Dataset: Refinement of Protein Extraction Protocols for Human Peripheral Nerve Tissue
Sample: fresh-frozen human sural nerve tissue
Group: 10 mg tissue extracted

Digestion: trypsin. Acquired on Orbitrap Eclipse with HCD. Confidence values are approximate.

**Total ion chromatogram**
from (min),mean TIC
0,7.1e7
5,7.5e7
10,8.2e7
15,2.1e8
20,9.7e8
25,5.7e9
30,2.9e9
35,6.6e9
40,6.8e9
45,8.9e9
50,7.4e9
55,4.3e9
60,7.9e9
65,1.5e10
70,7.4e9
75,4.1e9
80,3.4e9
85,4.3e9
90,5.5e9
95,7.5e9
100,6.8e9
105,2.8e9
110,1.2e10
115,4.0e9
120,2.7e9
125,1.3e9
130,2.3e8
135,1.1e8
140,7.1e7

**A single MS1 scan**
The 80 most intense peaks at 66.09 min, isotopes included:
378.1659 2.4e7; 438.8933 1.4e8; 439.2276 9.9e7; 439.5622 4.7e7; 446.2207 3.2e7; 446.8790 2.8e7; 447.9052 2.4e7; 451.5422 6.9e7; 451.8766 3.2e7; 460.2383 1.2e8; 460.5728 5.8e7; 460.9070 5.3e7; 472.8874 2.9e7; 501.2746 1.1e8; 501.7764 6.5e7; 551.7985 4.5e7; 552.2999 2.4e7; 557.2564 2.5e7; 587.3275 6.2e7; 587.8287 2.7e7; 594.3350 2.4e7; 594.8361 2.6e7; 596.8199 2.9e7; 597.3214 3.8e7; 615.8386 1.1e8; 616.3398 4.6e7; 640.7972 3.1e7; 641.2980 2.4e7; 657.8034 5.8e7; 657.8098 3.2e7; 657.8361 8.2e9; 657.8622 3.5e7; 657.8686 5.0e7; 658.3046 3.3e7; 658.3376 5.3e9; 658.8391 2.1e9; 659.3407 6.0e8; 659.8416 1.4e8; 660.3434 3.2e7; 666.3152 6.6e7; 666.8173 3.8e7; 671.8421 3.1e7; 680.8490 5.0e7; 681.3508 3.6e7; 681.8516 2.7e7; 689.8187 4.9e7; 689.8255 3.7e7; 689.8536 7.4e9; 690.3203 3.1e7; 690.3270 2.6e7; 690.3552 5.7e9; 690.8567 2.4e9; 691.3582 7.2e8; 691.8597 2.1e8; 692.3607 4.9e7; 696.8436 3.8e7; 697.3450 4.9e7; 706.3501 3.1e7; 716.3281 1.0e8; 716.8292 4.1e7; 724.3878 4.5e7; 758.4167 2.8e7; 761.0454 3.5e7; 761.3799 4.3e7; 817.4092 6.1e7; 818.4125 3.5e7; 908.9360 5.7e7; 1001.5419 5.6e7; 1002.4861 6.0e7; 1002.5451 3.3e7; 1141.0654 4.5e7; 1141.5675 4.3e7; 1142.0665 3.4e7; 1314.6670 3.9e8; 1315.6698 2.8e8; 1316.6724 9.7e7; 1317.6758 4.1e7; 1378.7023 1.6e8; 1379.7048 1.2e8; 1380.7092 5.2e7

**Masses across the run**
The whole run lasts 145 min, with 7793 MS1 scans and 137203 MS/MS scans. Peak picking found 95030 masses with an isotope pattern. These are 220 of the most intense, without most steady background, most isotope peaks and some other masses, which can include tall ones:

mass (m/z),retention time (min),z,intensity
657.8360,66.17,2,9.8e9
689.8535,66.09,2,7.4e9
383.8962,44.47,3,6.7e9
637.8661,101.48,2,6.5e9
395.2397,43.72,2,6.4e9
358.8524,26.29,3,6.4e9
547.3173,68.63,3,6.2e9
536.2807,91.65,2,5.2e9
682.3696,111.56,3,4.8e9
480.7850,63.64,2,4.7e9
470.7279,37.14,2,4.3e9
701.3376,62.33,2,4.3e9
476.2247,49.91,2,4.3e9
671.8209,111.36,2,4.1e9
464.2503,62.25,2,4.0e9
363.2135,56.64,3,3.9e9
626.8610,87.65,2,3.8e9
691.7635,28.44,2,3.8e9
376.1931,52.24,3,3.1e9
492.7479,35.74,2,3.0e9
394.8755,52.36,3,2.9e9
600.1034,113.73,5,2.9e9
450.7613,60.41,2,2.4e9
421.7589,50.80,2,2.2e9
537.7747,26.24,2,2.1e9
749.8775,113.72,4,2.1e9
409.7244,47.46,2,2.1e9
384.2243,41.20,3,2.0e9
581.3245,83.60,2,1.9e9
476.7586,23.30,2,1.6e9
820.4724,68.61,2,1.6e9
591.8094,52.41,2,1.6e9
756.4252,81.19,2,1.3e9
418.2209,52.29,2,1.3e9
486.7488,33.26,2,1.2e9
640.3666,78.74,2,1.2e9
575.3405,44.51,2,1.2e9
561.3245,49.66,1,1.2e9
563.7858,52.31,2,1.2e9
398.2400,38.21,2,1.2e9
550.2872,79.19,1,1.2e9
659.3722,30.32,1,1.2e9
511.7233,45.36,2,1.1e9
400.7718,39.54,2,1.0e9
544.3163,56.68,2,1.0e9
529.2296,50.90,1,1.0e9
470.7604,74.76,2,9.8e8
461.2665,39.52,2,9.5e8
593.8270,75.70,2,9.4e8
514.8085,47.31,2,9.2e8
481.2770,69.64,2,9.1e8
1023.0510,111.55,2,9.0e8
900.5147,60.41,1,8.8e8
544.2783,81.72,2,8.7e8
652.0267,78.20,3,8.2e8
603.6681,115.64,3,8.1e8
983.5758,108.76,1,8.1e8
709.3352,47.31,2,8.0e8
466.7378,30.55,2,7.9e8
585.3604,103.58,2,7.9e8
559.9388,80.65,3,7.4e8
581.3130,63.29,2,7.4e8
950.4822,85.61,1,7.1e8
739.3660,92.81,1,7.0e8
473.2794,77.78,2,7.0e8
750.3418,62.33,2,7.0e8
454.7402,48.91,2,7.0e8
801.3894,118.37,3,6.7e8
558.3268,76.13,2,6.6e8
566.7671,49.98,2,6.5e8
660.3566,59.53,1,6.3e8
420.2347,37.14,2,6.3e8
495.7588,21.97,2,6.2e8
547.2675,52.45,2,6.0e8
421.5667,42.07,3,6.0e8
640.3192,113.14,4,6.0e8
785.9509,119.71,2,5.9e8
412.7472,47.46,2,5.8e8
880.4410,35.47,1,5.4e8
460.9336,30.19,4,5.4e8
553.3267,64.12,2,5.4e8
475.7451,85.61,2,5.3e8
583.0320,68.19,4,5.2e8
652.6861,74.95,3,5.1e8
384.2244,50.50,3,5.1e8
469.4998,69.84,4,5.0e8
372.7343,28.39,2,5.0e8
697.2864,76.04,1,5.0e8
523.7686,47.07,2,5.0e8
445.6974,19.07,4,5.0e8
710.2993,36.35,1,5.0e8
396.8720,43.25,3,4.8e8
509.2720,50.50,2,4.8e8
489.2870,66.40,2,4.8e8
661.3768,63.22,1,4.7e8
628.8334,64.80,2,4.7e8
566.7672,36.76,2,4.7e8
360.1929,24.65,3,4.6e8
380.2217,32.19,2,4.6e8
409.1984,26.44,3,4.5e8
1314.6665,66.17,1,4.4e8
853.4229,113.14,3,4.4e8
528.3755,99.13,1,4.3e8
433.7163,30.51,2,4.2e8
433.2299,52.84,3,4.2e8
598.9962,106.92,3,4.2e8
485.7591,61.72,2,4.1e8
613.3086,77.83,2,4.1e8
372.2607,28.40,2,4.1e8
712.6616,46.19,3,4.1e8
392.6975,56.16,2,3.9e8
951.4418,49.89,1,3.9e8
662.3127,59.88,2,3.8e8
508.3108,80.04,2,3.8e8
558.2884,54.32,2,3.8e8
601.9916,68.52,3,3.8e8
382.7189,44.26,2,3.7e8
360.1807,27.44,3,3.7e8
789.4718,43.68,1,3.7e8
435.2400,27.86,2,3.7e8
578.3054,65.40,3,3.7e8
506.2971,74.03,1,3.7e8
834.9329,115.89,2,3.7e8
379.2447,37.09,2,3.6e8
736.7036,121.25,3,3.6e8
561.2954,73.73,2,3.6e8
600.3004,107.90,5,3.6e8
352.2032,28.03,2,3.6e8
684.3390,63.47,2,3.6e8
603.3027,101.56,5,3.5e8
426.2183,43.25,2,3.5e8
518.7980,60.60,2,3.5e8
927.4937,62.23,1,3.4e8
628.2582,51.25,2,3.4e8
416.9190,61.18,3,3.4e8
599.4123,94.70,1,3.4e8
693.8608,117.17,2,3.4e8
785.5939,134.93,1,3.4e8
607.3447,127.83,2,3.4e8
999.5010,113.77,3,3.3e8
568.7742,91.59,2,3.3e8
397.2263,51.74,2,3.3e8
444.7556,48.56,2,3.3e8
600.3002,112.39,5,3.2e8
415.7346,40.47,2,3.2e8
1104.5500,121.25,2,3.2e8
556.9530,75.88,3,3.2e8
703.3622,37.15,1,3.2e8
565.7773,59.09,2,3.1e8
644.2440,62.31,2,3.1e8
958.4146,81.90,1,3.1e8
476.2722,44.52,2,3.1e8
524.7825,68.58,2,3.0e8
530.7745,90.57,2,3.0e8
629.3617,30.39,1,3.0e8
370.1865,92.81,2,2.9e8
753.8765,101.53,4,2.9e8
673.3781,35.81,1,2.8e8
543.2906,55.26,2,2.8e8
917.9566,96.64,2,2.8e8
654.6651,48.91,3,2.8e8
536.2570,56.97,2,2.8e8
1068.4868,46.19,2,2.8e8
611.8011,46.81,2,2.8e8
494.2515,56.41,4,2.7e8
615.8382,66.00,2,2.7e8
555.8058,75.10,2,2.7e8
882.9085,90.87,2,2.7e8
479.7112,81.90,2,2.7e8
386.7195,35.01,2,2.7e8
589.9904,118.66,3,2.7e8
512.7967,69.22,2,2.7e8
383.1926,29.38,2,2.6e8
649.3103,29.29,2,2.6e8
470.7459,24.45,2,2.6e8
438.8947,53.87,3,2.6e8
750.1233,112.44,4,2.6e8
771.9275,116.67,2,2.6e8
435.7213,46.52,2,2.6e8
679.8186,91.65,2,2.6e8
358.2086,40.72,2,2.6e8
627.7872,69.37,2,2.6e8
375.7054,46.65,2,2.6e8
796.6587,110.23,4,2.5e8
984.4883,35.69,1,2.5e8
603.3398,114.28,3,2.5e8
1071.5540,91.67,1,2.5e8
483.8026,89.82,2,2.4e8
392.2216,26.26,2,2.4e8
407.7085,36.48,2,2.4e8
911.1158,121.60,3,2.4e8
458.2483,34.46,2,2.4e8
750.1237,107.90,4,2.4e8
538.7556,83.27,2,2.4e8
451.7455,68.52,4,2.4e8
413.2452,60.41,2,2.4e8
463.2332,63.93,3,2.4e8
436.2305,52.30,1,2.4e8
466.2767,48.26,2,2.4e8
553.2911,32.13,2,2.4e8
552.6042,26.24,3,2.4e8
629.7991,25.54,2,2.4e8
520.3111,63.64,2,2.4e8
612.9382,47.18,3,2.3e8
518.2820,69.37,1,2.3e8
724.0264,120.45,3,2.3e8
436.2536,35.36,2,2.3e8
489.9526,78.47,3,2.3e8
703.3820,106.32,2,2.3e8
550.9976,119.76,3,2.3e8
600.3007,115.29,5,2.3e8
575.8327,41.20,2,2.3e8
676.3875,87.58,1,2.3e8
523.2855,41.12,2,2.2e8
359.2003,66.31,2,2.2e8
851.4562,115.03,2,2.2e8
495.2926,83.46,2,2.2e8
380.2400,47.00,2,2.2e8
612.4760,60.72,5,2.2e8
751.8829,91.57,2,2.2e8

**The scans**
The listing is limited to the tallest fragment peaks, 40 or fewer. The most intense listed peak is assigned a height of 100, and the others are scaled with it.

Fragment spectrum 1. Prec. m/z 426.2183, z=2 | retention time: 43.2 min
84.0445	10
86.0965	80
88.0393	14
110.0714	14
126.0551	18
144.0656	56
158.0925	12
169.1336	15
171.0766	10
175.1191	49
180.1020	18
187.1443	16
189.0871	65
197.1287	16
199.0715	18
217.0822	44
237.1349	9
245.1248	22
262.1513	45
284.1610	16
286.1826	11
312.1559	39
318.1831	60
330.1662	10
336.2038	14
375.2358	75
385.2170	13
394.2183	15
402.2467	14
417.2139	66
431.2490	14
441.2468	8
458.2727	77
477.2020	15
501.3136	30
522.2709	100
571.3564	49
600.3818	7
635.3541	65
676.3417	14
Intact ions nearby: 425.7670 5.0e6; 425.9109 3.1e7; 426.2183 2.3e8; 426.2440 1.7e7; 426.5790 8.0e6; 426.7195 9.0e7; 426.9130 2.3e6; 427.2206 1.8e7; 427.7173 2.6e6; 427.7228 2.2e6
Peak labels: y1 +R 175.12, y2 +S 262.15, y3 +I 375.24, y4 +M[Oxidation] 522.27, y5 +L 635.35, y5^2+ 318.18, b2 +DT 217.08, b3 +L 330.17, b4 +M[Oxidation] 477.20, y1-NH3 158.09, y2-NH3 245.12, y4-CH4SO 458.27, y5-CH4SO 571.36, y5-CH4SO^2+ 286.18, b2-H2O 199.07, b3-H2O 312.16, a1 88.04, a2 189.09, prec-CH4SO^2+ 394.22, prec-H2O^2+ 417.21, immonium L/I 86.10
Shortlist:
1. DTLM[Oxidation]ISR (98%)
Source protein: Immunoglobulin gamma-1 heavy chain (P0DOX5) (or a close relative)
Likely interfering peptide: HVVPNEVVVQR, charge 3, m/z 425.91; its peaks: b2 237.13, b3 336.20, y3 402.25, y4 501.31, y5 600.38, b6 676.34

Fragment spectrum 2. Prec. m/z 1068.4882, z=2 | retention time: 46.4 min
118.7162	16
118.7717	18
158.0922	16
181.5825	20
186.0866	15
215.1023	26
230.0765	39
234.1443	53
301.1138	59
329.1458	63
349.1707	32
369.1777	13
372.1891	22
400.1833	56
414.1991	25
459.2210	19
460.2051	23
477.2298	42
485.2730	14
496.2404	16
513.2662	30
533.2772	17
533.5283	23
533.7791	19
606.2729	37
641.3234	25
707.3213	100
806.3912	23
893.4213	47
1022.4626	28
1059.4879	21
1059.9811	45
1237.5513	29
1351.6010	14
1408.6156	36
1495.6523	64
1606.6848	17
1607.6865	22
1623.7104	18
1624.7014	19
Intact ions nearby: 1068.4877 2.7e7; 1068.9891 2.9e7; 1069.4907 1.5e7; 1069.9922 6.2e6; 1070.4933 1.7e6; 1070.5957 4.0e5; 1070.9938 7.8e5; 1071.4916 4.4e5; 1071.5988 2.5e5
Peak labels: y2 +SK 234.14, y3 +D 349.17, y4 +Q 477.23, y5 +E 606.27, y6 +T 707.32, y7 +V 806.39, y8 +S 893.42, y9 +E 1022.46, y11 +SQ 1237.55, y12 +N 1351.60, y13 +G 1408.62, y14 +S 1495.65, y15 +Q 1623.71, b2 +VD 215.10, b3 +N 329.15, b4 +A 400.18, b5 +L 513.27, b6 +Q 641.32, y4-H2O 459.22, y4-NH3 460.21, y15-NH3 1606.68, b5-NH3 496.24, a4 372.19, a5 485.27, prec-H2O^2+ 1059.49, prec-NH3^2+ 1059.98, NA-CO internal 158.09, NA internal 186.09, DN internal 230.08, DNA internal 301.11, DNAL internal 414.20, y15-NH3 13C 1607.69, y15 13C 1624.70
Shortlist:
1. VDNALQSGNSQESVTEQDSK (99%)
Source protein: Immunoglobulin kappa light chain (P0DOX7) (or a close relative)

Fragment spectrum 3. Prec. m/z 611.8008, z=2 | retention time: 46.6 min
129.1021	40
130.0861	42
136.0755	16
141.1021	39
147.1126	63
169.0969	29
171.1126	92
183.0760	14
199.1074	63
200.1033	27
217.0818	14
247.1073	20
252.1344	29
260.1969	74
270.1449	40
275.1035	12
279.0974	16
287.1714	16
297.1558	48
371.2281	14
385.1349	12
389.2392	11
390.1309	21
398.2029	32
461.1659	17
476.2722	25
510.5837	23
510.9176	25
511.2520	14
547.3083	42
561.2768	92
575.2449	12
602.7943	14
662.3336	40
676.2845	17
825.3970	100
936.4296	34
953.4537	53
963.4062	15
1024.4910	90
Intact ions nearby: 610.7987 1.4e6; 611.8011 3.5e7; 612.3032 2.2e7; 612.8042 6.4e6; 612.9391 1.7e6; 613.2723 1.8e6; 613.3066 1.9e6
Peak labels: y1 +K 147.11, y2 +L 260.20, y3 +E 389.24, y4 +S 476.27, y5 +A 547.31, y6 +D 662.33, y7 +Y 825.40, y8 +Q 953.45, y9 +A 1024.49, b2 +TP 199.11, b3 +A 270.14, b4 +Q 398.20, b9 963.41, y1-H2O 129.10, y1-NH3 130.09, y3-H2O 371.23, y8-NH3 936.43, b3-H2O 252.13, a2 171.11, prec-H2O^2+ 602.79, PA-CO internal 141.10, PA internal 169.10, AQ internal 200.10, SE internal 217.08, YD internal 279.10, PAQ internal 297.16, PAQYD internal 575.24, immonium Y 136.08
Shortlist:
1. TPAQYDASELK (99%)
Source protein: Annexin A2 (ANXA2, P07355) (or a close relative)

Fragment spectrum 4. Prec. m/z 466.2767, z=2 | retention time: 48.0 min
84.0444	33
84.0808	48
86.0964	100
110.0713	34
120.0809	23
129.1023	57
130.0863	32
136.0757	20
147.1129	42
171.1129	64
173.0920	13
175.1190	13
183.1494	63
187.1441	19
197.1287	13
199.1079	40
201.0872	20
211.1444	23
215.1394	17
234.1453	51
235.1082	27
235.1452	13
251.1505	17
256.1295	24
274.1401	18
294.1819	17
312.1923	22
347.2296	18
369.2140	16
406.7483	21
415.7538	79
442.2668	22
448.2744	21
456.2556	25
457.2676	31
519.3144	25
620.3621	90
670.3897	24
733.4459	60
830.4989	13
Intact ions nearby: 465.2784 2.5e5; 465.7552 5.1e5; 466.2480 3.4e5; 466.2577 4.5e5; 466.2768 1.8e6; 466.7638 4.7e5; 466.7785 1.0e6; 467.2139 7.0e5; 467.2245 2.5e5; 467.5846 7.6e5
Peak labels: y1 +K 147.11, y2 +S 234.15, y3 +L 347.23, y4 +T 448.27, y5 +A 519.31, y6 +T 620.36, y7 +L 733.45, y8 +P 830.50, y8^2+ 415.75, b2 +TP 199.11, b3 +L 312.19, y1-H2O 129.10, y1-NH3 130.09, y8-H2O^2+ 406.75, b3-H2O 294.18, a2 171.11, prec-H2O^2+ 457.27, TA internal 173.09, PL-CO internal 183.15, LT-CO internal 187.14, LT-H2O internal 197.13, PL internal 211.14, LT internal 215.14, TAT-H2O internal 256.13, TAT internal 274.14, immonium K-NH3 84.08, immonium L/I 86.10
Shortlist:
1. TPLTATLSK (99%)
Source protein: Immunoglobulin heavy constant alpha 1 (IGHA1, P01876)

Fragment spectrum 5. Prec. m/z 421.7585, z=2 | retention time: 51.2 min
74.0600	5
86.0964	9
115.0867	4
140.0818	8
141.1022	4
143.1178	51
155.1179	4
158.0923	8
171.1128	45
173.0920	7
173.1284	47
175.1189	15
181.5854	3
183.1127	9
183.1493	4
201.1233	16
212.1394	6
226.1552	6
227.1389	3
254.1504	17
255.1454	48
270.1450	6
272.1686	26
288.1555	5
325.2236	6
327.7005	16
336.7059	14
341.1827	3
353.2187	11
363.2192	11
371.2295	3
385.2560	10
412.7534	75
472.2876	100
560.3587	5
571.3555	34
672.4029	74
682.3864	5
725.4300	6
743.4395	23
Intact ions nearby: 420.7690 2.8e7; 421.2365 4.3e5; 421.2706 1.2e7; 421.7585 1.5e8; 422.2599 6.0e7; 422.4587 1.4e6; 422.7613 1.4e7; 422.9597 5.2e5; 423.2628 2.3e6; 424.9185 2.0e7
Peak labels: y1 +R 175.12, y2 +P 272.17, y3 +L 385.26, y4 +S 472.29, y6 +TV 672.40, y6^2+ 336.71, y7 +A 743.44, b2 +VA 171.11, b4 +TV 371.23, y1-NH3 158.09, y2-NH3 255.15, y6-H2O^2+ 327.70, y7-H2O 725.43, y7-H2O^2+ 363.22, b3-H2O 254.15, b4-H2O 353.22, a2 143.12, prec-H2O^2+ 412.75, AT internal 173.09, TV-CO internal 173.13, TV-H2O internal 183.11, TV internal 201.12, TVS-H2O internal 270.15, TVS internal 288.16, immonium T 74.06, immonium L/I 86.10
Shortlist:
1. VATVSLPR (99%)
Source protein: Trypsin (P00761, Sus scrofa), a common contaminant

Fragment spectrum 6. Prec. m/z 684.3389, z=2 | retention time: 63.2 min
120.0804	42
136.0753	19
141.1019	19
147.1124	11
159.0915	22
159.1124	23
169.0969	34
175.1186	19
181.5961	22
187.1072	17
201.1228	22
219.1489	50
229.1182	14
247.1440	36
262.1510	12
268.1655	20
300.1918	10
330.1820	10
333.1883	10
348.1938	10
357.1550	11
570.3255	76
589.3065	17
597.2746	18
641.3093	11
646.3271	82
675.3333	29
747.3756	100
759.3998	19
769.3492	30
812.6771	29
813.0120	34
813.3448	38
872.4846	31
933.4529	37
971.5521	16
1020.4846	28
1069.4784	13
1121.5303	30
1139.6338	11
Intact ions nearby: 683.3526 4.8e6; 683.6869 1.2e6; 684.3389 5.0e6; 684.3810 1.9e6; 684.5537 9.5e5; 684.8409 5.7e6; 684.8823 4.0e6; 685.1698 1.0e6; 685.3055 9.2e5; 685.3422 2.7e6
Peak labels: y1 +R 175.12, y2 +S 262.15, y3 +A 333.19, y7 589.31, y8 +G 646.33, y9 +T 747.38, y10 +W 933.45, y11 +S 1020.48, y12 +T 1121.53, b2 +VF 247.14, b3 +T 348.19, b3-H2O 330.18, a2 219.15, prec-H2O^2+ 675.33, immonium F 120.08, immonium W 159.09
Shortlist:
1. VFTSWTGGGAAASR (99%)
Source protein: Protease 1 (P15636, Achromobacter lyticus), a common contaminant

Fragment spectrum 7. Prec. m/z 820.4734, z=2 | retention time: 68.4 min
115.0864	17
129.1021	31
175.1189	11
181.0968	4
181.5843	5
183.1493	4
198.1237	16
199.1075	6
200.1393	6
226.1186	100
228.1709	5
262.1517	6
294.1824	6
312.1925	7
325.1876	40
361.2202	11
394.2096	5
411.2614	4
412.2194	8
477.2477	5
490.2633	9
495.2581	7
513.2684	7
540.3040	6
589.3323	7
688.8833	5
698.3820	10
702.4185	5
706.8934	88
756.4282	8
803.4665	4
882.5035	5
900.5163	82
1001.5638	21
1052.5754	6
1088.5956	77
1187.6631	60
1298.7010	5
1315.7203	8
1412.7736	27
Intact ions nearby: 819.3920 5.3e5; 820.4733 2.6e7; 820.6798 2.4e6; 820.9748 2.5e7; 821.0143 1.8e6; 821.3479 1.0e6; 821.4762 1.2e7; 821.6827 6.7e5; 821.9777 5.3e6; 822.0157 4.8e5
Peak labels: y1 +R 175.12, y2 +S 262.15, y3 +V 361.22, y4 +E 490.26, y5 +V 589.33, y6 +L 702.42, y7 +T 803.47, y8 +P 900.52, y9 +T 1001.56, y10 +S 1088.60, y11 +V 1187.66, y12 +Q 1315.72, y13 +P 1412.77, y13^2+ 706.89, y14^2+ +V 756.43, b2 +KV 228.17, y8-H2O 882.50, y12-NH3 1298.70, y13-NH3^2+ 698.38, TP-H2O internal 181.10, PQ-CO internal 198.12, TP internal 199.11, PQ internal 226.12, PTL-H2O internal 294.18, PTL internal 312.19, VPQ internal 325.19, PTLV internal 411.26, PQVS internal 412.22, PQVST internal 513.27, PTLVE internal 540.30
Shortlist:
1. KVPQVSTPTLVEVSR (99%)
Source protein: Albumin (ALB, P02768)

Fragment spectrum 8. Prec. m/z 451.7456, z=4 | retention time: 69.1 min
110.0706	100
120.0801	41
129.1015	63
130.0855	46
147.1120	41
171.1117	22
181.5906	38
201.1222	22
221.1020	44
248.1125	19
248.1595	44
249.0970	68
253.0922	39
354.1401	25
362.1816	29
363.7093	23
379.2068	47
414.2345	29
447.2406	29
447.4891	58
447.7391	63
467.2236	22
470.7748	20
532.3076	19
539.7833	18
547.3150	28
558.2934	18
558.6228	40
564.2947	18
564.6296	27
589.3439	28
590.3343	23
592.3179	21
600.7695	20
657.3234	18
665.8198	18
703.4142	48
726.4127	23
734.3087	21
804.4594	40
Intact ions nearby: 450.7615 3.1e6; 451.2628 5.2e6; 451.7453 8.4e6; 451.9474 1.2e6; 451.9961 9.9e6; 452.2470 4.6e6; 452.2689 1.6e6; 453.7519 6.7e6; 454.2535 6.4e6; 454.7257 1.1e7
Peak labels: y1 +K 147.11, y2 +T 248.16, y6 726.41, y6^2+ 363.71, y7^2+ +T 414.23, y8^2+ +L 470.77, y10^2+ +NE 592.32, y14^3+ 564.29, b3 +LQH 379.21, b9^2+ 539.78, b11^2+ +HD 665.82, y1-H2O 129.10, y1-NH3 130.09, b3-NH3 362.18, prec-H2O^4+ 447.24, prec-NH3^4+ 447.49, HD internal 253.09, THD internal 354.14, LTHD internal 467.22, immonium H 110.07, prec-NH3^4+ 13C 447.74, y14^3+ 13C 564.63
Shortlist:
1. LQHLENELTHDIITK (99%)
Source protein: Alpha-1-antitrypsin (SERPINA1, P01009)

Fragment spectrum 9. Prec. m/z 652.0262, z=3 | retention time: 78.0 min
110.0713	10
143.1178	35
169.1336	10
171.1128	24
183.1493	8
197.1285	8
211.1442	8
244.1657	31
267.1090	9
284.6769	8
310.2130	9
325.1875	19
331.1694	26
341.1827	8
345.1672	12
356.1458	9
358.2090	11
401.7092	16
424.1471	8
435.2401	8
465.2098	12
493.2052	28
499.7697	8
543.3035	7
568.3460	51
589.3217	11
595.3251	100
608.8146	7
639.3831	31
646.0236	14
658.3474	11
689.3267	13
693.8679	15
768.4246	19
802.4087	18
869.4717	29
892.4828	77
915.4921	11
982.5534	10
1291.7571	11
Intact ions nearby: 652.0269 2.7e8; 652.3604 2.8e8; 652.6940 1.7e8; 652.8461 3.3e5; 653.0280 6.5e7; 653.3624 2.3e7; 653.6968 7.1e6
Peak labels: y2 +PK 244.17, y3 +N 358.21, y5 +PL 568.35, y5^2+ 284.68, y6 +A 639.38, y7 +E 768.42, y8 +T 869.47, y8^2+ 435.24, y9 +L 982.55, y12 +PVL 1291.76, y16^2+ 892.48, y16^3+ 595.33, b2 +VA 171.11, b10^2+ 543.30, b12^2+ +TE 658.35, b13^2+ +A 693.87, y3-NH3 341.18, a2 143.12, prec-H2O^3+ 646.02, PV-CO internal 169.13, PL-CO internal 183.15, PV internal 197.13, PL internal 211.14, EH internal 267.11, PVL internal 310.21, PLN internal 325.19, PEE internal 356.15, PEEH internal 493.21, PEEHPV internal 689.33, immonium H 110.07
Shortlist:
1. VAPEEHPVLLTEAPLNPK (95%)
Source protein: Actin, cytoplasmic 2 (ACTG1, P63261) (or a close relative)

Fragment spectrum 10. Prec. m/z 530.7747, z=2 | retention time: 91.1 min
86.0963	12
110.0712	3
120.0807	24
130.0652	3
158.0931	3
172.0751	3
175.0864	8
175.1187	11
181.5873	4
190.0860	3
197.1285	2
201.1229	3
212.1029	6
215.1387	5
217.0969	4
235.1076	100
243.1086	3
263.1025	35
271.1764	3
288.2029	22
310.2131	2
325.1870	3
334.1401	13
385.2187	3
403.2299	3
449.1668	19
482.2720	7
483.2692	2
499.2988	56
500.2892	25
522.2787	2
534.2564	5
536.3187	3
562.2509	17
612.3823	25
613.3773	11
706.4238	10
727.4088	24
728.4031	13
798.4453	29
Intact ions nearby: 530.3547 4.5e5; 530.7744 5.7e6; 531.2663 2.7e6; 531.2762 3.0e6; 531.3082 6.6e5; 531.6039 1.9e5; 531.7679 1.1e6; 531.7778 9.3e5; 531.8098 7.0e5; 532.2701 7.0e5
Peak labels: y1 +R 175.12, y2 +L 288.20, y4 +PN 499.30, y5 +I 612.38, y6 +D 727.41, y7 +A 798.45, b2 +DF 263.10, b3 +A 334.14, b4 +D 449.17, b5 +I 562.25, y1-NH3 158.09, y2-NH3 271.18, y3-NH3 385.22, y4-NH3 482.27, a2 235.11, a5 534.26, PN internal 212.10, IPN internal 325.19, immonium L/I 86.10, immonium F 120.08
Shortlist:
1. DFADIPNLR (99%)
Source protein: Mimecan (OGN, P20774)

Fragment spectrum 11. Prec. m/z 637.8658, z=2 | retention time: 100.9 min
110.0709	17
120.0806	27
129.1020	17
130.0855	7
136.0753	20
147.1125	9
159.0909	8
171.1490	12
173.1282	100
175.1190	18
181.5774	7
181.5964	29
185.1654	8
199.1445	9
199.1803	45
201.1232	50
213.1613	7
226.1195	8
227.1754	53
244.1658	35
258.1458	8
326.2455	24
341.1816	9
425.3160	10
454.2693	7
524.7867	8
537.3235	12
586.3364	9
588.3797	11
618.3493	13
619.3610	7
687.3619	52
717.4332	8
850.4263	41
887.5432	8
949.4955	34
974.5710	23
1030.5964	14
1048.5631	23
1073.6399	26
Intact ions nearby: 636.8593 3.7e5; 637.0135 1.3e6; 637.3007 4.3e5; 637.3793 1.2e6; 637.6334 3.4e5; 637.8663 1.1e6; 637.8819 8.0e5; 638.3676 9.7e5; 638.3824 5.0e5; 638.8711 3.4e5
Peak labels: y1 +R 175.12, y5 687.36, y6 +Y 850.43, y7 +V 949.50, y8 +V 1048.56, y8^2+ 524.79, b2 +LL 227.18, b3 +V 326.25, b4 +V 425.32, b5 +Y 588.38, a2 199.18, VV-CO internal 171.15, LV-CO internal 185.17, VV internal 199.14, LV internal 213.16, immonium Y 136.08, immonium W 159.09
Shortlist:
1. LLVVYPWTQR (99%)
Source protein: Hemoglobin subunit beta (HBB, P68871) (or a close relative)

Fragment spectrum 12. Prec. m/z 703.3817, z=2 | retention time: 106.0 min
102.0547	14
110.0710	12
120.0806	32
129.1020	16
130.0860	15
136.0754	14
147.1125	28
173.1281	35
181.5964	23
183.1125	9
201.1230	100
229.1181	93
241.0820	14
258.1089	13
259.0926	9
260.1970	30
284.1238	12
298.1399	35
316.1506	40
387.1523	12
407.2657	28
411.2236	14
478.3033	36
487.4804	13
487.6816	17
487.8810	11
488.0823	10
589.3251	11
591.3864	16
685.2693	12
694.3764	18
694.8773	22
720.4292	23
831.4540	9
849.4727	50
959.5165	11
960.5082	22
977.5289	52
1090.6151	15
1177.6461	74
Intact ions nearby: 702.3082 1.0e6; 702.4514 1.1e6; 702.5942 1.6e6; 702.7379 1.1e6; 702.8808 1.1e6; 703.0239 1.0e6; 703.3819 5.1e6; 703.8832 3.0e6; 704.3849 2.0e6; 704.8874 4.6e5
Peak labels: y1 +K 147.11, y2 +L 260.20, y3 +F 407.27, y4 +A 478.30, y5 +I 591.39, y6 +E 720.43, y7 +E 849.47, y8 +Q 977.53, y9 +L 1090.62, y10 +S 1177.65, y10^2+ 589.33, b2 +VE 229.12, b3 +S 316.15, y1-H2O 129.10, y1-NH3 130.09, y7-H2O 831.45, y8-H2O 959.52, y8-NH3 960.51, b3-H2O 298.14, b4-H2O 411.22, a2 201.12, prec-H2O^2+ 694.38, EE-H2O internal 241.08, QE internal 258.11, EE internal 259.09, QEE internal 387.15, immonium E 102.05, immonium F 120.08, prec-H2O^2+ 13C 694.88
Shortlist:
1. VESLQEEIAFLK (99%)
Source protein: Vimentin (VIM, P08670)

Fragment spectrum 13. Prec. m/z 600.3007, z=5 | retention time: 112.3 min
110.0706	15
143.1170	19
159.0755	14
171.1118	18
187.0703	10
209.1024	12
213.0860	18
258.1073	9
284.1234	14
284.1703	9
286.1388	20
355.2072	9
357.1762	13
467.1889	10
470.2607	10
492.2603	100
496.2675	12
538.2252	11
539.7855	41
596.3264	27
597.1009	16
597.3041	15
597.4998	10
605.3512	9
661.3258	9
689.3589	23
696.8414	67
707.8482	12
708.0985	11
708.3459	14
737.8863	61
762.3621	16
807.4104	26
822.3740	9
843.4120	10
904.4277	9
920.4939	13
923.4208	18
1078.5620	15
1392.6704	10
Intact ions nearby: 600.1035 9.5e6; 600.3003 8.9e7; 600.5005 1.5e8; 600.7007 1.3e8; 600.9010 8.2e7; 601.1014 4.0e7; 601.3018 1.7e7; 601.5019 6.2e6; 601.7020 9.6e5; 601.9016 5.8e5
Peak labels: y2 +HK 284.17, y3 +A 355.21, y5 +LH 605.35, y7 +SD 807.41, y8 +L 920.49, y9^2+ +A 496.27, y10 +S 1078.56, y10^2+ 539.79, y11^2+ +L 596.33, y13^2+ +N[Deamidated]A 689.36, y14^2+ +P 737.89, y24^3+ 843.41, b2 +VA 171.11, b3 +D 286.14, b4 +A 357.18, b5 +L 470.26, b14 1392.67, b14^2+ 696.84, b15^2+ +M 762.36, a2 143.12, SA internal 159.08, AD internal 187.07, AH internal 209.10, PN[Deamidated] internal 213.09, ADA internal 258.11, PN[Deamidated]A internal 284.12, HVDD internal 467.19, immonium H 110.07
Shortlist:
1. VADALTNAVAHVDDMPN[Deamidated]ALSALSDLHAHK (95%)
Source protein: Hemoglobin subunit alpha (HBA1, P69905) (or a close relative)

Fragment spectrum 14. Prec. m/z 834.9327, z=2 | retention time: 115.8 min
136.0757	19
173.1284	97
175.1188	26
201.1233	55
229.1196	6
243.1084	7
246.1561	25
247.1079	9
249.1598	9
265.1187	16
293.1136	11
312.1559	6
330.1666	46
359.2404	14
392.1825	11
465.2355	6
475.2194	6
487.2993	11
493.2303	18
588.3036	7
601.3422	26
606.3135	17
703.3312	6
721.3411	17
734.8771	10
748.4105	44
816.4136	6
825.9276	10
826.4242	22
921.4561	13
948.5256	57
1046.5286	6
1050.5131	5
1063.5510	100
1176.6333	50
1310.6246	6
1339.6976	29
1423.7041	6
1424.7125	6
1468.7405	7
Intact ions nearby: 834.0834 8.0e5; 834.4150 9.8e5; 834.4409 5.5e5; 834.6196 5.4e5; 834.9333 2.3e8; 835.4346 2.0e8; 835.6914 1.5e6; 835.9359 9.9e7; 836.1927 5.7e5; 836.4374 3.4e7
Peak labels: y1 +R 175.12, y2 +A 246.16, y3 +I 359.24, y4 +Q 487.30, y5 +N 601.34, y6 +F 748.41, y8 +LS 948.53, y9 +D 1063.55, y10 +L 1176.63, y11 +Y 1339.70, y12 +E 1468.74, y12^2+ 734.88, b2 +SL 201.12, b3 +E 330.17, b4 +Y 493.23, b5 +L 606.31, b6 +D 721.34, b8 +LS 921.46, b11 +FNQ 1310.62, b12 +I 1423.70, y9-NH3 1046.53, b3-H2O 312.16, b4-H2O 475.22, b5-H2O 588.30, b6-H2O 703.33, b7-H2O 816.41, b9-H2O 1050.51, a2 173.13, a4 465.24, prec-H2O^2+ 825.93, prec-NH3^2+ 826.42, LD internal 229.12, NQ internal 243.11, EY-CO internal 265.12, EY internal 293.11, YLD internal 392.18, immonium Y 136.08, b12 13C 1424.71
Shortlist:
1. SLEYLDLSFNQIAR (99%)
Source protein: Lumican (LUM, P51884)

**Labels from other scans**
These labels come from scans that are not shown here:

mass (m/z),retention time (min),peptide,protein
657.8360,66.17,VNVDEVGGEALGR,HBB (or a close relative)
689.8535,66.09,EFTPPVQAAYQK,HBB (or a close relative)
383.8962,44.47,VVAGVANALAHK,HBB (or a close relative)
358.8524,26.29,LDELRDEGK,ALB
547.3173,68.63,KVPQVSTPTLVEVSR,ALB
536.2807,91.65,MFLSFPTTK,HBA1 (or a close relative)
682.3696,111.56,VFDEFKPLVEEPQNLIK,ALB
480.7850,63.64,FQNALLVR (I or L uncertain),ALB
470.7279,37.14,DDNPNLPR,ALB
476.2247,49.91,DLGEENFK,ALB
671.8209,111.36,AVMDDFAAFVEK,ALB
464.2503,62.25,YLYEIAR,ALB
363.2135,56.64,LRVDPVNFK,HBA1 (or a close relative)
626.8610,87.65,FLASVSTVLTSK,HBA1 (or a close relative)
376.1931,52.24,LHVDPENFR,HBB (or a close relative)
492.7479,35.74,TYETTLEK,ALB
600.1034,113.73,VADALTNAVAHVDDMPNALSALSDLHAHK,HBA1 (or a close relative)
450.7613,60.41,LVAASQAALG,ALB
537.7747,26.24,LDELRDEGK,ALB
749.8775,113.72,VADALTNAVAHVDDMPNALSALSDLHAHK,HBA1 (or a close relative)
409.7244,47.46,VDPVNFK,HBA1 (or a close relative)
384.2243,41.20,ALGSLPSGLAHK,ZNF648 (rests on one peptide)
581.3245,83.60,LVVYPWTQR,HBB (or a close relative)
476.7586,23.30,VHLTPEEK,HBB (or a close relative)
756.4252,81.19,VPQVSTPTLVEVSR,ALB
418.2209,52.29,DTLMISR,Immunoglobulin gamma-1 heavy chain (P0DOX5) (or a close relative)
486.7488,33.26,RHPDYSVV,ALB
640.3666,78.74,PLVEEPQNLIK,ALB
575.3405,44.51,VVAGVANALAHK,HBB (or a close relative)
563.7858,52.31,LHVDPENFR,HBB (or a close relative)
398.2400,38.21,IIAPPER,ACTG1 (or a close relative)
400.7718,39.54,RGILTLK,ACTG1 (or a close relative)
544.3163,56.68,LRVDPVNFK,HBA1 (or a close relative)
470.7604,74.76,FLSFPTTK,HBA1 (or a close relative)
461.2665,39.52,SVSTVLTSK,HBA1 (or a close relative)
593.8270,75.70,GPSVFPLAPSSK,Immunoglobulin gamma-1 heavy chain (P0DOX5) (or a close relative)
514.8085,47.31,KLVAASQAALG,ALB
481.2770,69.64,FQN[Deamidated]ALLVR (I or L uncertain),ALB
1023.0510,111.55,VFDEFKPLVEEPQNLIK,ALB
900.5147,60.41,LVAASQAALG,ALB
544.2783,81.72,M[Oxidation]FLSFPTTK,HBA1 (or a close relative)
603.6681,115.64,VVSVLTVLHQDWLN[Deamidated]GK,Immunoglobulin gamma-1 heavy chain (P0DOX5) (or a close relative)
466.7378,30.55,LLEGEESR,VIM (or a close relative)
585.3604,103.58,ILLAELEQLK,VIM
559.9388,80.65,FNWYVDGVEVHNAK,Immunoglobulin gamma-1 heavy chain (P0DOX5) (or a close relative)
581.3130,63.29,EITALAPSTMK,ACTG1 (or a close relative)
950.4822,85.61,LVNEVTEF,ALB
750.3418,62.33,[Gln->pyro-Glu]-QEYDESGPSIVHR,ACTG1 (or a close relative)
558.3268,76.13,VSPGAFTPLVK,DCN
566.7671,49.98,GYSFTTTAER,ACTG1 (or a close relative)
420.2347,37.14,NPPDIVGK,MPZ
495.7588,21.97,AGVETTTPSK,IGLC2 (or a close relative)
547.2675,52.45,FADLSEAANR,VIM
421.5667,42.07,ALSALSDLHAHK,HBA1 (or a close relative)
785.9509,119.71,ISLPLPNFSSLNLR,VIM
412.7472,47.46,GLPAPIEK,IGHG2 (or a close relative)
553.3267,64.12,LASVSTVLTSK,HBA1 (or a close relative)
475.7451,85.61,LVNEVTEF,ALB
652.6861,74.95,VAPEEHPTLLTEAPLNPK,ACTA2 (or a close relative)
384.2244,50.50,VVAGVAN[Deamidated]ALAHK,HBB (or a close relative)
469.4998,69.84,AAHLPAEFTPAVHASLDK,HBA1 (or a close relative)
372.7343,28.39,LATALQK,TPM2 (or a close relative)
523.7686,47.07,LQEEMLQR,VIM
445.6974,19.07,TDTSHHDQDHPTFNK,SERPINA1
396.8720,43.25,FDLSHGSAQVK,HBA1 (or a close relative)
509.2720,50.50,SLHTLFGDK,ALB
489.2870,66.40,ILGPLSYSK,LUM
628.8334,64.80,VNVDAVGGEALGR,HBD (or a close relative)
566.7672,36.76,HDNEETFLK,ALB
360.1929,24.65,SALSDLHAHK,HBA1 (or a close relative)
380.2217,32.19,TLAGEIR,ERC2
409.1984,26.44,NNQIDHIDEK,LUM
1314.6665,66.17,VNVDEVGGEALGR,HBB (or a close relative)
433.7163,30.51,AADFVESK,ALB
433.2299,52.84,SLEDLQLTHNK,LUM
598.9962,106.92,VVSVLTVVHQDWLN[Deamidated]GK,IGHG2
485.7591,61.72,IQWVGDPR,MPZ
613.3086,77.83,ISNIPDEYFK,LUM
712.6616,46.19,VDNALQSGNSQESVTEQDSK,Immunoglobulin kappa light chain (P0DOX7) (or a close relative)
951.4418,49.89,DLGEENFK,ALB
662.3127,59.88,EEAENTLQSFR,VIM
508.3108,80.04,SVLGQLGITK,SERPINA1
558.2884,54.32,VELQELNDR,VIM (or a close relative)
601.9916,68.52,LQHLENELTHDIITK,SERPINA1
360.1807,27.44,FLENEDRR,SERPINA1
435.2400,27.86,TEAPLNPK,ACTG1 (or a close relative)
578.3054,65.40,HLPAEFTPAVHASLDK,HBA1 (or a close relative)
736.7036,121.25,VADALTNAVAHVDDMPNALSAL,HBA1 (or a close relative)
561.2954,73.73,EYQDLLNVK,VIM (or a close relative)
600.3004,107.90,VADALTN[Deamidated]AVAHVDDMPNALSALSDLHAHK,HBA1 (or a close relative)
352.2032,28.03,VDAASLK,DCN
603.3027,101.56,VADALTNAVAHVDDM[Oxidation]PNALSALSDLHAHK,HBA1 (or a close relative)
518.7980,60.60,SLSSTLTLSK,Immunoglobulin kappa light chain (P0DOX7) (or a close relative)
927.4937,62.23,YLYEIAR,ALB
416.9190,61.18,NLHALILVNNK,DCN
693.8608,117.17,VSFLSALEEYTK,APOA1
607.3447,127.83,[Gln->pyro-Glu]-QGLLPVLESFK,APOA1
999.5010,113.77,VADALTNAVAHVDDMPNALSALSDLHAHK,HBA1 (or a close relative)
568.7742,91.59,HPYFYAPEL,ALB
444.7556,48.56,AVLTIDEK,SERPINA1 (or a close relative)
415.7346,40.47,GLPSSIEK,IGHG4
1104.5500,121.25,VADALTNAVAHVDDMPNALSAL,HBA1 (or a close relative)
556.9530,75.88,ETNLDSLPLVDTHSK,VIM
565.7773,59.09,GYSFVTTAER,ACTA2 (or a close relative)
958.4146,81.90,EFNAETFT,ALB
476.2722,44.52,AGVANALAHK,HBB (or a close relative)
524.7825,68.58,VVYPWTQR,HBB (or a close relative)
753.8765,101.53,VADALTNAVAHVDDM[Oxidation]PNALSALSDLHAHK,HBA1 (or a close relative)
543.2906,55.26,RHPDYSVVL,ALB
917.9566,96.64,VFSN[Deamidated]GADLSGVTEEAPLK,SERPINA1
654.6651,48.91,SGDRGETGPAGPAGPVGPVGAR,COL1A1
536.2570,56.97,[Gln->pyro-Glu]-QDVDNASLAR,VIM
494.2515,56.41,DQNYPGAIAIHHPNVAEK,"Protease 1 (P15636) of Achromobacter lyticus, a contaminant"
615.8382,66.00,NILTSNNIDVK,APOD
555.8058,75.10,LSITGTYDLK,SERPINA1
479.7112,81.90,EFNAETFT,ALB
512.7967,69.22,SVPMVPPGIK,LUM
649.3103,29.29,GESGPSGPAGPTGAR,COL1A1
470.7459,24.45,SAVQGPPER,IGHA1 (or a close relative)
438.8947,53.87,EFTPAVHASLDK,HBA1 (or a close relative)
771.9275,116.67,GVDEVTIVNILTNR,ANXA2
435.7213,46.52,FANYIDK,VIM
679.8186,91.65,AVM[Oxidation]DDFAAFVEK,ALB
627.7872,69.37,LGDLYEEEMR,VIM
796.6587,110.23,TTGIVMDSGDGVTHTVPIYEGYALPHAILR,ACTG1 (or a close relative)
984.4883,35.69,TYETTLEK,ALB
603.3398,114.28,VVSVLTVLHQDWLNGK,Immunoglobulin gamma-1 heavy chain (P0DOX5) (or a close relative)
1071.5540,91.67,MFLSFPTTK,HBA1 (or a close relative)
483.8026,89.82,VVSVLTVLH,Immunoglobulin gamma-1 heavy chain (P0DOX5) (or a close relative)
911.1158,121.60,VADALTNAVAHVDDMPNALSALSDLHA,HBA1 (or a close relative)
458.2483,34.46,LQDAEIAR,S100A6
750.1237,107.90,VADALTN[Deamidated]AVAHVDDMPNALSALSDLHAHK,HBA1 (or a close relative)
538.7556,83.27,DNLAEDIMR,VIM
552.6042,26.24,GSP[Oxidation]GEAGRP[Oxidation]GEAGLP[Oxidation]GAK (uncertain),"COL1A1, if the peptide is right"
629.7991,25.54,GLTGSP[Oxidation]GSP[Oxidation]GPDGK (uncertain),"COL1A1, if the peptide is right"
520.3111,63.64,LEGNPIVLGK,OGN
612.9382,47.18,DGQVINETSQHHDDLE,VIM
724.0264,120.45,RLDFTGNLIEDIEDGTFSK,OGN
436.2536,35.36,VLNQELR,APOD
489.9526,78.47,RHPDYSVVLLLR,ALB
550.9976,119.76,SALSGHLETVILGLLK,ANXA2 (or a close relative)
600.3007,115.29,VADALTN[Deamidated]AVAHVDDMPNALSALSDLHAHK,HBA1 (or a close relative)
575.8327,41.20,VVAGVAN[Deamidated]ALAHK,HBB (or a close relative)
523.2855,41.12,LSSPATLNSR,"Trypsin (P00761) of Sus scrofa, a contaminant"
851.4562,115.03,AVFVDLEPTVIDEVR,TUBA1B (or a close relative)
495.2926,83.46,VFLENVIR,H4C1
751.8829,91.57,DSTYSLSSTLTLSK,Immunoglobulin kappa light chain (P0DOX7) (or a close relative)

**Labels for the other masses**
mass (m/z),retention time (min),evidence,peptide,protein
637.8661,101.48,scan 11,LLVVYPWTQR,HBB (or a close relative)
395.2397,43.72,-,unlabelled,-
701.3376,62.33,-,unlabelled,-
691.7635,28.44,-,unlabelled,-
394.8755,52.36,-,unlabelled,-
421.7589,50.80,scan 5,VATVSLPR,"Trypsin (P00761) of Sus scrofa, a contaminant"
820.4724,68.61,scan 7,KVPQVSTPTLVEVSR,ALB
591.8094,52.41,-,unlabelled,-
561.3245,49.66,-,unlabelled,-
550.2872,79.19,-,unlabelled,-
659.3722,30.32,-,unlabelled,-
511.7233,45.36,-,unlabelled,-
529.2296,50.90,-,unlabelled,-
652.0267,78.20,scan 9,VAPEEHPVLLTEAPLNPK,ACTG1 (or a close relative)
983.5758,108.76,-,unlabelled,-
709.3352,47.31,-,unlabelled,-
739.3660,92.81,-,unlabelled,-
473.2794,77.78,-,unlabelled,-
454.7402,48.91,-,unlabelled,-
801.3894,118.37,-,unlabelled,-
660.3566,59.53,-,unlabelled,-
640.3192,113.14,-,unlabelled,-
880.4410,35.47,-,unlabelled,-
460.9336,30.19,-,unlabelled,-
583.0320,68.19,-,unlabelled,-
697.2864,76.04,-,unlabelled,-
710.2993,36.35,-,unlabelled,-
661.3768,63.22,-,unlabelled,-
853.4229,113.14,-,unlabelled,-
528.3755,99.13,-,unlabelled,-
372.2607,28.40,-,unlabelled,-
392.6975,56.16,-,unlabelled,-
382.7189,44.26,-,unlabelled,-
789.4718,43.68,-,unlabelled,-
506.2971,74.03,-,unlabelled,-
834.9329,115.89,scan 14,SLEYLDLSFNQIAR,LUM
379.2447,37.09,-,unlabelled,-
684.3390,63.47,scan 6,VFTSWTGGGAAASR,"Protease 1 (P15636) of Achromobacter lyticus, a contaminant"
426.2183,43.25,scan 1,DTLM[Oxidation]ISR,Immunoglobulin gamma-1 heavy chain (P0DOX5) (or a close relative)
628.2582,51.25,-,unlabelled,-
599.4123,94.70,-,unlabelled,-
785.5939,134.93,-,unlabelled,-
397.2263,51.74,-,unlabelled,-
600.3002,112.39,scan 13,VADALTNAVAHVDDMPN[Deamidated]ALSALSDLHAHK,HBA1 (or a close relative)
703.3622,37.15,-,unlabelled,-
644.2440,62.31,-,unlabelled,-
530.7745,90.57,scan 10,DFADIPNLR,OGN
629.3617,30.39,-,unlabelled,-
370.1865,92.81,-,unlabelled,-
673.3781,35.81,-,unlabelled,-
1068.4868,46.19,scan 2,VDNALQSGNSQESVTEQDSK,Immunoglobulin kappa light chain (P0DOX7) (or a close relative)
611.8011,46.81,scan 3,TPAQYDASELK,ANXA2 (or a close relative)
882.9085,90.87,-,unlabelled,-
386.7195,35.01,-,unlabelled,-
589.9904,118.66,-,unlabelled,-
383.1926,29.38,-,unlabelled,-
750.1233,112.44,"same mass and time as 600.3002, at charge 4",VADALTNAVAHVDDMPN[Deamidated]ALSALSDLHAHK,HBA1 (or a close relative)
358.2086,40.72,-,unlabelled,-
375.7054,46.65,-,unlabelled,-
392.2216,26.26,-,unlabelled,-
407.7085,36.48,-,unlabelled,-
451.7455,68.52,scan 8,LQHLENELTHDIITK,SERPINA1
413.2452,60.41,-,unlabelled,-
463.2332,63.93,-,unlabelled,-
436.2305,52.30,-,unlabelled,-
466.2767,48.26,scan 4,TPLTATLSK,IGHA1
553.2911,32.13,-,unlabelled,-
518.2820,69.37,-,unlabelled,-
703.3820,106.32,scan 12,VESLQEEIAFLK,VIM
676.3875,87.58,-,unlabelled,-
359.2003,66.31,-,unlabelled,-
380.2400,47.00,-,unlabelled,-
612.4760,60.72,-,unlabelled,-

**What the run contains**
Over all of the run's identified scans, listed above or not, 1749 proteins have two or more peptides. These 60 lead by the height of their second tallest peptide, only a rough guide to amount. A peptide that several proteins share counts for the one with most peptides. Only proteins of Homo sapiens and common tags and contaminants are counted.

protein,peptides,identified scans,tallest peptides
"Hemoglobin subunit beta (HBB, P68871)",63,344,9.8e9 7.4e9 6.7e9
"Albumin (ALB, P02768)",127,469,6.6e9 6.4e9 6.2e9
"Hemoglobin subunit alpha (HBA1, P69905)",87,608,6.4e9 5.2e9 4.0e9
"Actin, cytoplasmic 2 (ACTG1, P63261) (or a close relative)",72,277,1.9e9 1.2e9 1.1e9
Immunoglobulin gamma-1 heavy chain (P0DOX5),48,114,1.3e9 1.0e9 9.4e8
"Vimentin (VIM, P08670)",111,349,7.9e8 7.9e8 6.0e8
"Lumican (LUM, P51884)",49,126,4.8e8 4.5e8 4.2e8
"Immunoglobulin heavy constant gamma 2 (IGHG2, P01859)",16,81,5.8e8 4.2e8 1.9e8
"Myelin protein P0 (MPZ, P25189)",19,33,6.3e8 4.1e8 1.7e8
"Alpha-1-antitrypsin (SERPINA1, P01009)",68,158,5.0e8 3.8e8 3.8e8
"Decorin (DCN, P07585)",44,149,6.6e8 3.6e8 3.4e8
Immunoglobulin kappa light chain (P0DOX7),24,95,4.1e8 3.5e8 2.2e8
"Apolipoprotein A-I (APOA1, P02647)",44,95,6.9e8 3.4e8 3.4e8
"Actin, aortic smooth muscle (ACTA2, P62736) (or a close relative)",30,68,5.1e8 3.1e8 2.1e8
"Protease 1 (P15636, Achromobacter lyticus), a common contaminant",32,83,3.6e8 2.7e8 1.5e8
"Collagen alpha-1(I) chain (COL1A1, P02452)",54,163,2.8e8 2.6e8 2.4e8
"Annexin A2 (ANXA2, P07355)",46,105,2.8e8 2.6e8 2.3e8
"Mimecan (OGN, P20774)",34,73,3.0e8 2.4e8 2.3e8
"Immunoglobulin heavy constant alpha 1 (IGHA1, P01876)",4,12,2.6e8 2.4e8 6.2e7
"Histone H2A type 1-B/E (H2AC4, P04908) (or a close relative)",17,28,4.2e8 2.3e8 2.2e8
"Apolipoprotein D (APOD, P05090)",7,19,2.7e8 2.3e8 3.4e7
"Trypsin (P00761, Sus scrofa), a common contaminant",16,56,2.2e9 2.2e8 2.0e8
"Histone H2B type 1-D (H2BC5, P58876) (or a close relative)",9,16,2.9e8 2.2e8 8.8e7
"Histone H3.3 (H3-3A, P84243)",11,21,2.6e8 2.1e8 1.4e8
"Tubulin alpha-1B chain (TUBA1B, P68363) (or a close relative)",45,85,2.2e8 1.9e8 1.4e8
"Myelin P2 protein (PMP2, P02689)",10,20,2.0e8 1.9e8 1.8e8
"Tropomyosin beta chain (TPM2, P07951)",25,43,5.0e8 1.7e8 1.3e8
"Tubulin beta chain (TUBB, P07437)",47,122,1.7e8 1.6e8 1.4e8
"Carbonic anhydrase 1 (CA1, P00915)",29,83,2.5e8 1.6e8 1.4e8
"Collagen alpha-3(VI) chain (COL6A3, P12111)",202,333,1.6e8 1.5e8 1.3e8
"Alpha-2-macroglobulin (A2M, P01023)",110,204,1.6e8 1.5e8 1.3e8
"Collagen alpha-2(I) chain (COL1A2, P08123)",39,84,2.0e8 1.5e8 1.3e8
"Collagen alpha-1(III) chain (COL3A1, P02461)",38,110,1.5e8 1.4e8 1.3e8
"Prolargin (PRELP, P51888)",39,88,1.5e8 1.4e8 1.3e8
"Histone H4 (H4C1, P62805)",12,26,2.2e8 1.4e8 1.2e8
"Collagen alpha-1(VI) chain (COL6A1, P12109)",61,112,1.5e8 1.3e8 1.1e8
"Transgelin (TAGLN, Q01995)",28,66,1.4e8 1.3e8 9.9e7
"Apolipoprotein E (APOE, P02649)",25,57,1.3e8 1.3e8 9.2e7
"Gelsolin (GSN, P06396)",64,97,1.5e8 1.2e8 1.1e8
"Hemoglobin subunit delta (HBD, P02042)",10,28,4.7e8 1.2e8 1.0e8
"Peroxiredoxin-2 (PRDX2, P32119)",14,23,1.3e8 1.2e8 1.0e8
"Elongation factor 1-alpha 1 (EEF1A1, P68104) (or a close relative)",30,58,1.6e8 1.1e8 6.7e7
Immunoglobulin alpha-2 heavy chain (P0DOX2),15,19,1.5e8 1.1e8 3.9e7
"Apolipoprotein A-II (APOA2, P02652)",8,9,1.3e8 1.1e8 2.7e7
"Immunoglobulin heavy constant gamma 4 (IGHG4, P01861)",6,32,3.2e8 1.0e8 1.7e7
"Collagen alpha-2(VI) chain (COL6A2, P12110)",48,93,1.1e8 9.9e7 9.9e7
"Serotransferrin (TF, P02787)",36,68,1.1e8 9.9e7 8.4e7
"Asporin (ASPN, Q9BXN1)",30,64,1.0e8 9.8e7 4.4e7
"Immunoglobulin heavy constant mu (IGHM, P01871)",22,50,1.3e8 8.9e7 7.6e7
"Protein S100-A6 (S100A6, P06703)",9,17,2.4e8 8.9e7 3.8e7
"Prelamin-A/C (LMNA, P02545)",49,96,9.1e7 8.7e7 8.5e7
Immunoglobulin lambda-1 light chain (P0DOX8) (or a close relative),12,31,1.2e8 8.7e7 5.8e7
"Filamin-A (FLNA, P21333)",140,221,9.9e7 8.4e7 6.8e7
"Fibrinogen gamma chain (FGG, P02679)",31,56,9.1e7 8.3e7 6.5e7
"14-3-3 protein zeta/delta (YWHAZ, P63104)",22,38,1.4e8 8.3e7 4.8e7
"Galectin-1 (LGALS1, P09382)",7,17,1.2e8 8.3e7 2.7e7
"Complement C3 (C3, P01024)",116,232,1.3e8 8.2e7 7.6e7
"Neuroblast differentiation-associated protein AHNAK (AHNAK, Q09666)",208,277,1.6e8 8.0e7 7.9e7
"Glyceraldehyde-3-phosphate dehydrogenase (GAPDH, P04406)",40,95,1.5e8 7.6e7 7.3e7
"Ubiquitin-ribosomal protein eL40 fusion protein (UBA52, P62987) (or a close relative)",4,19,7.8e7 7.6e7 4.4e7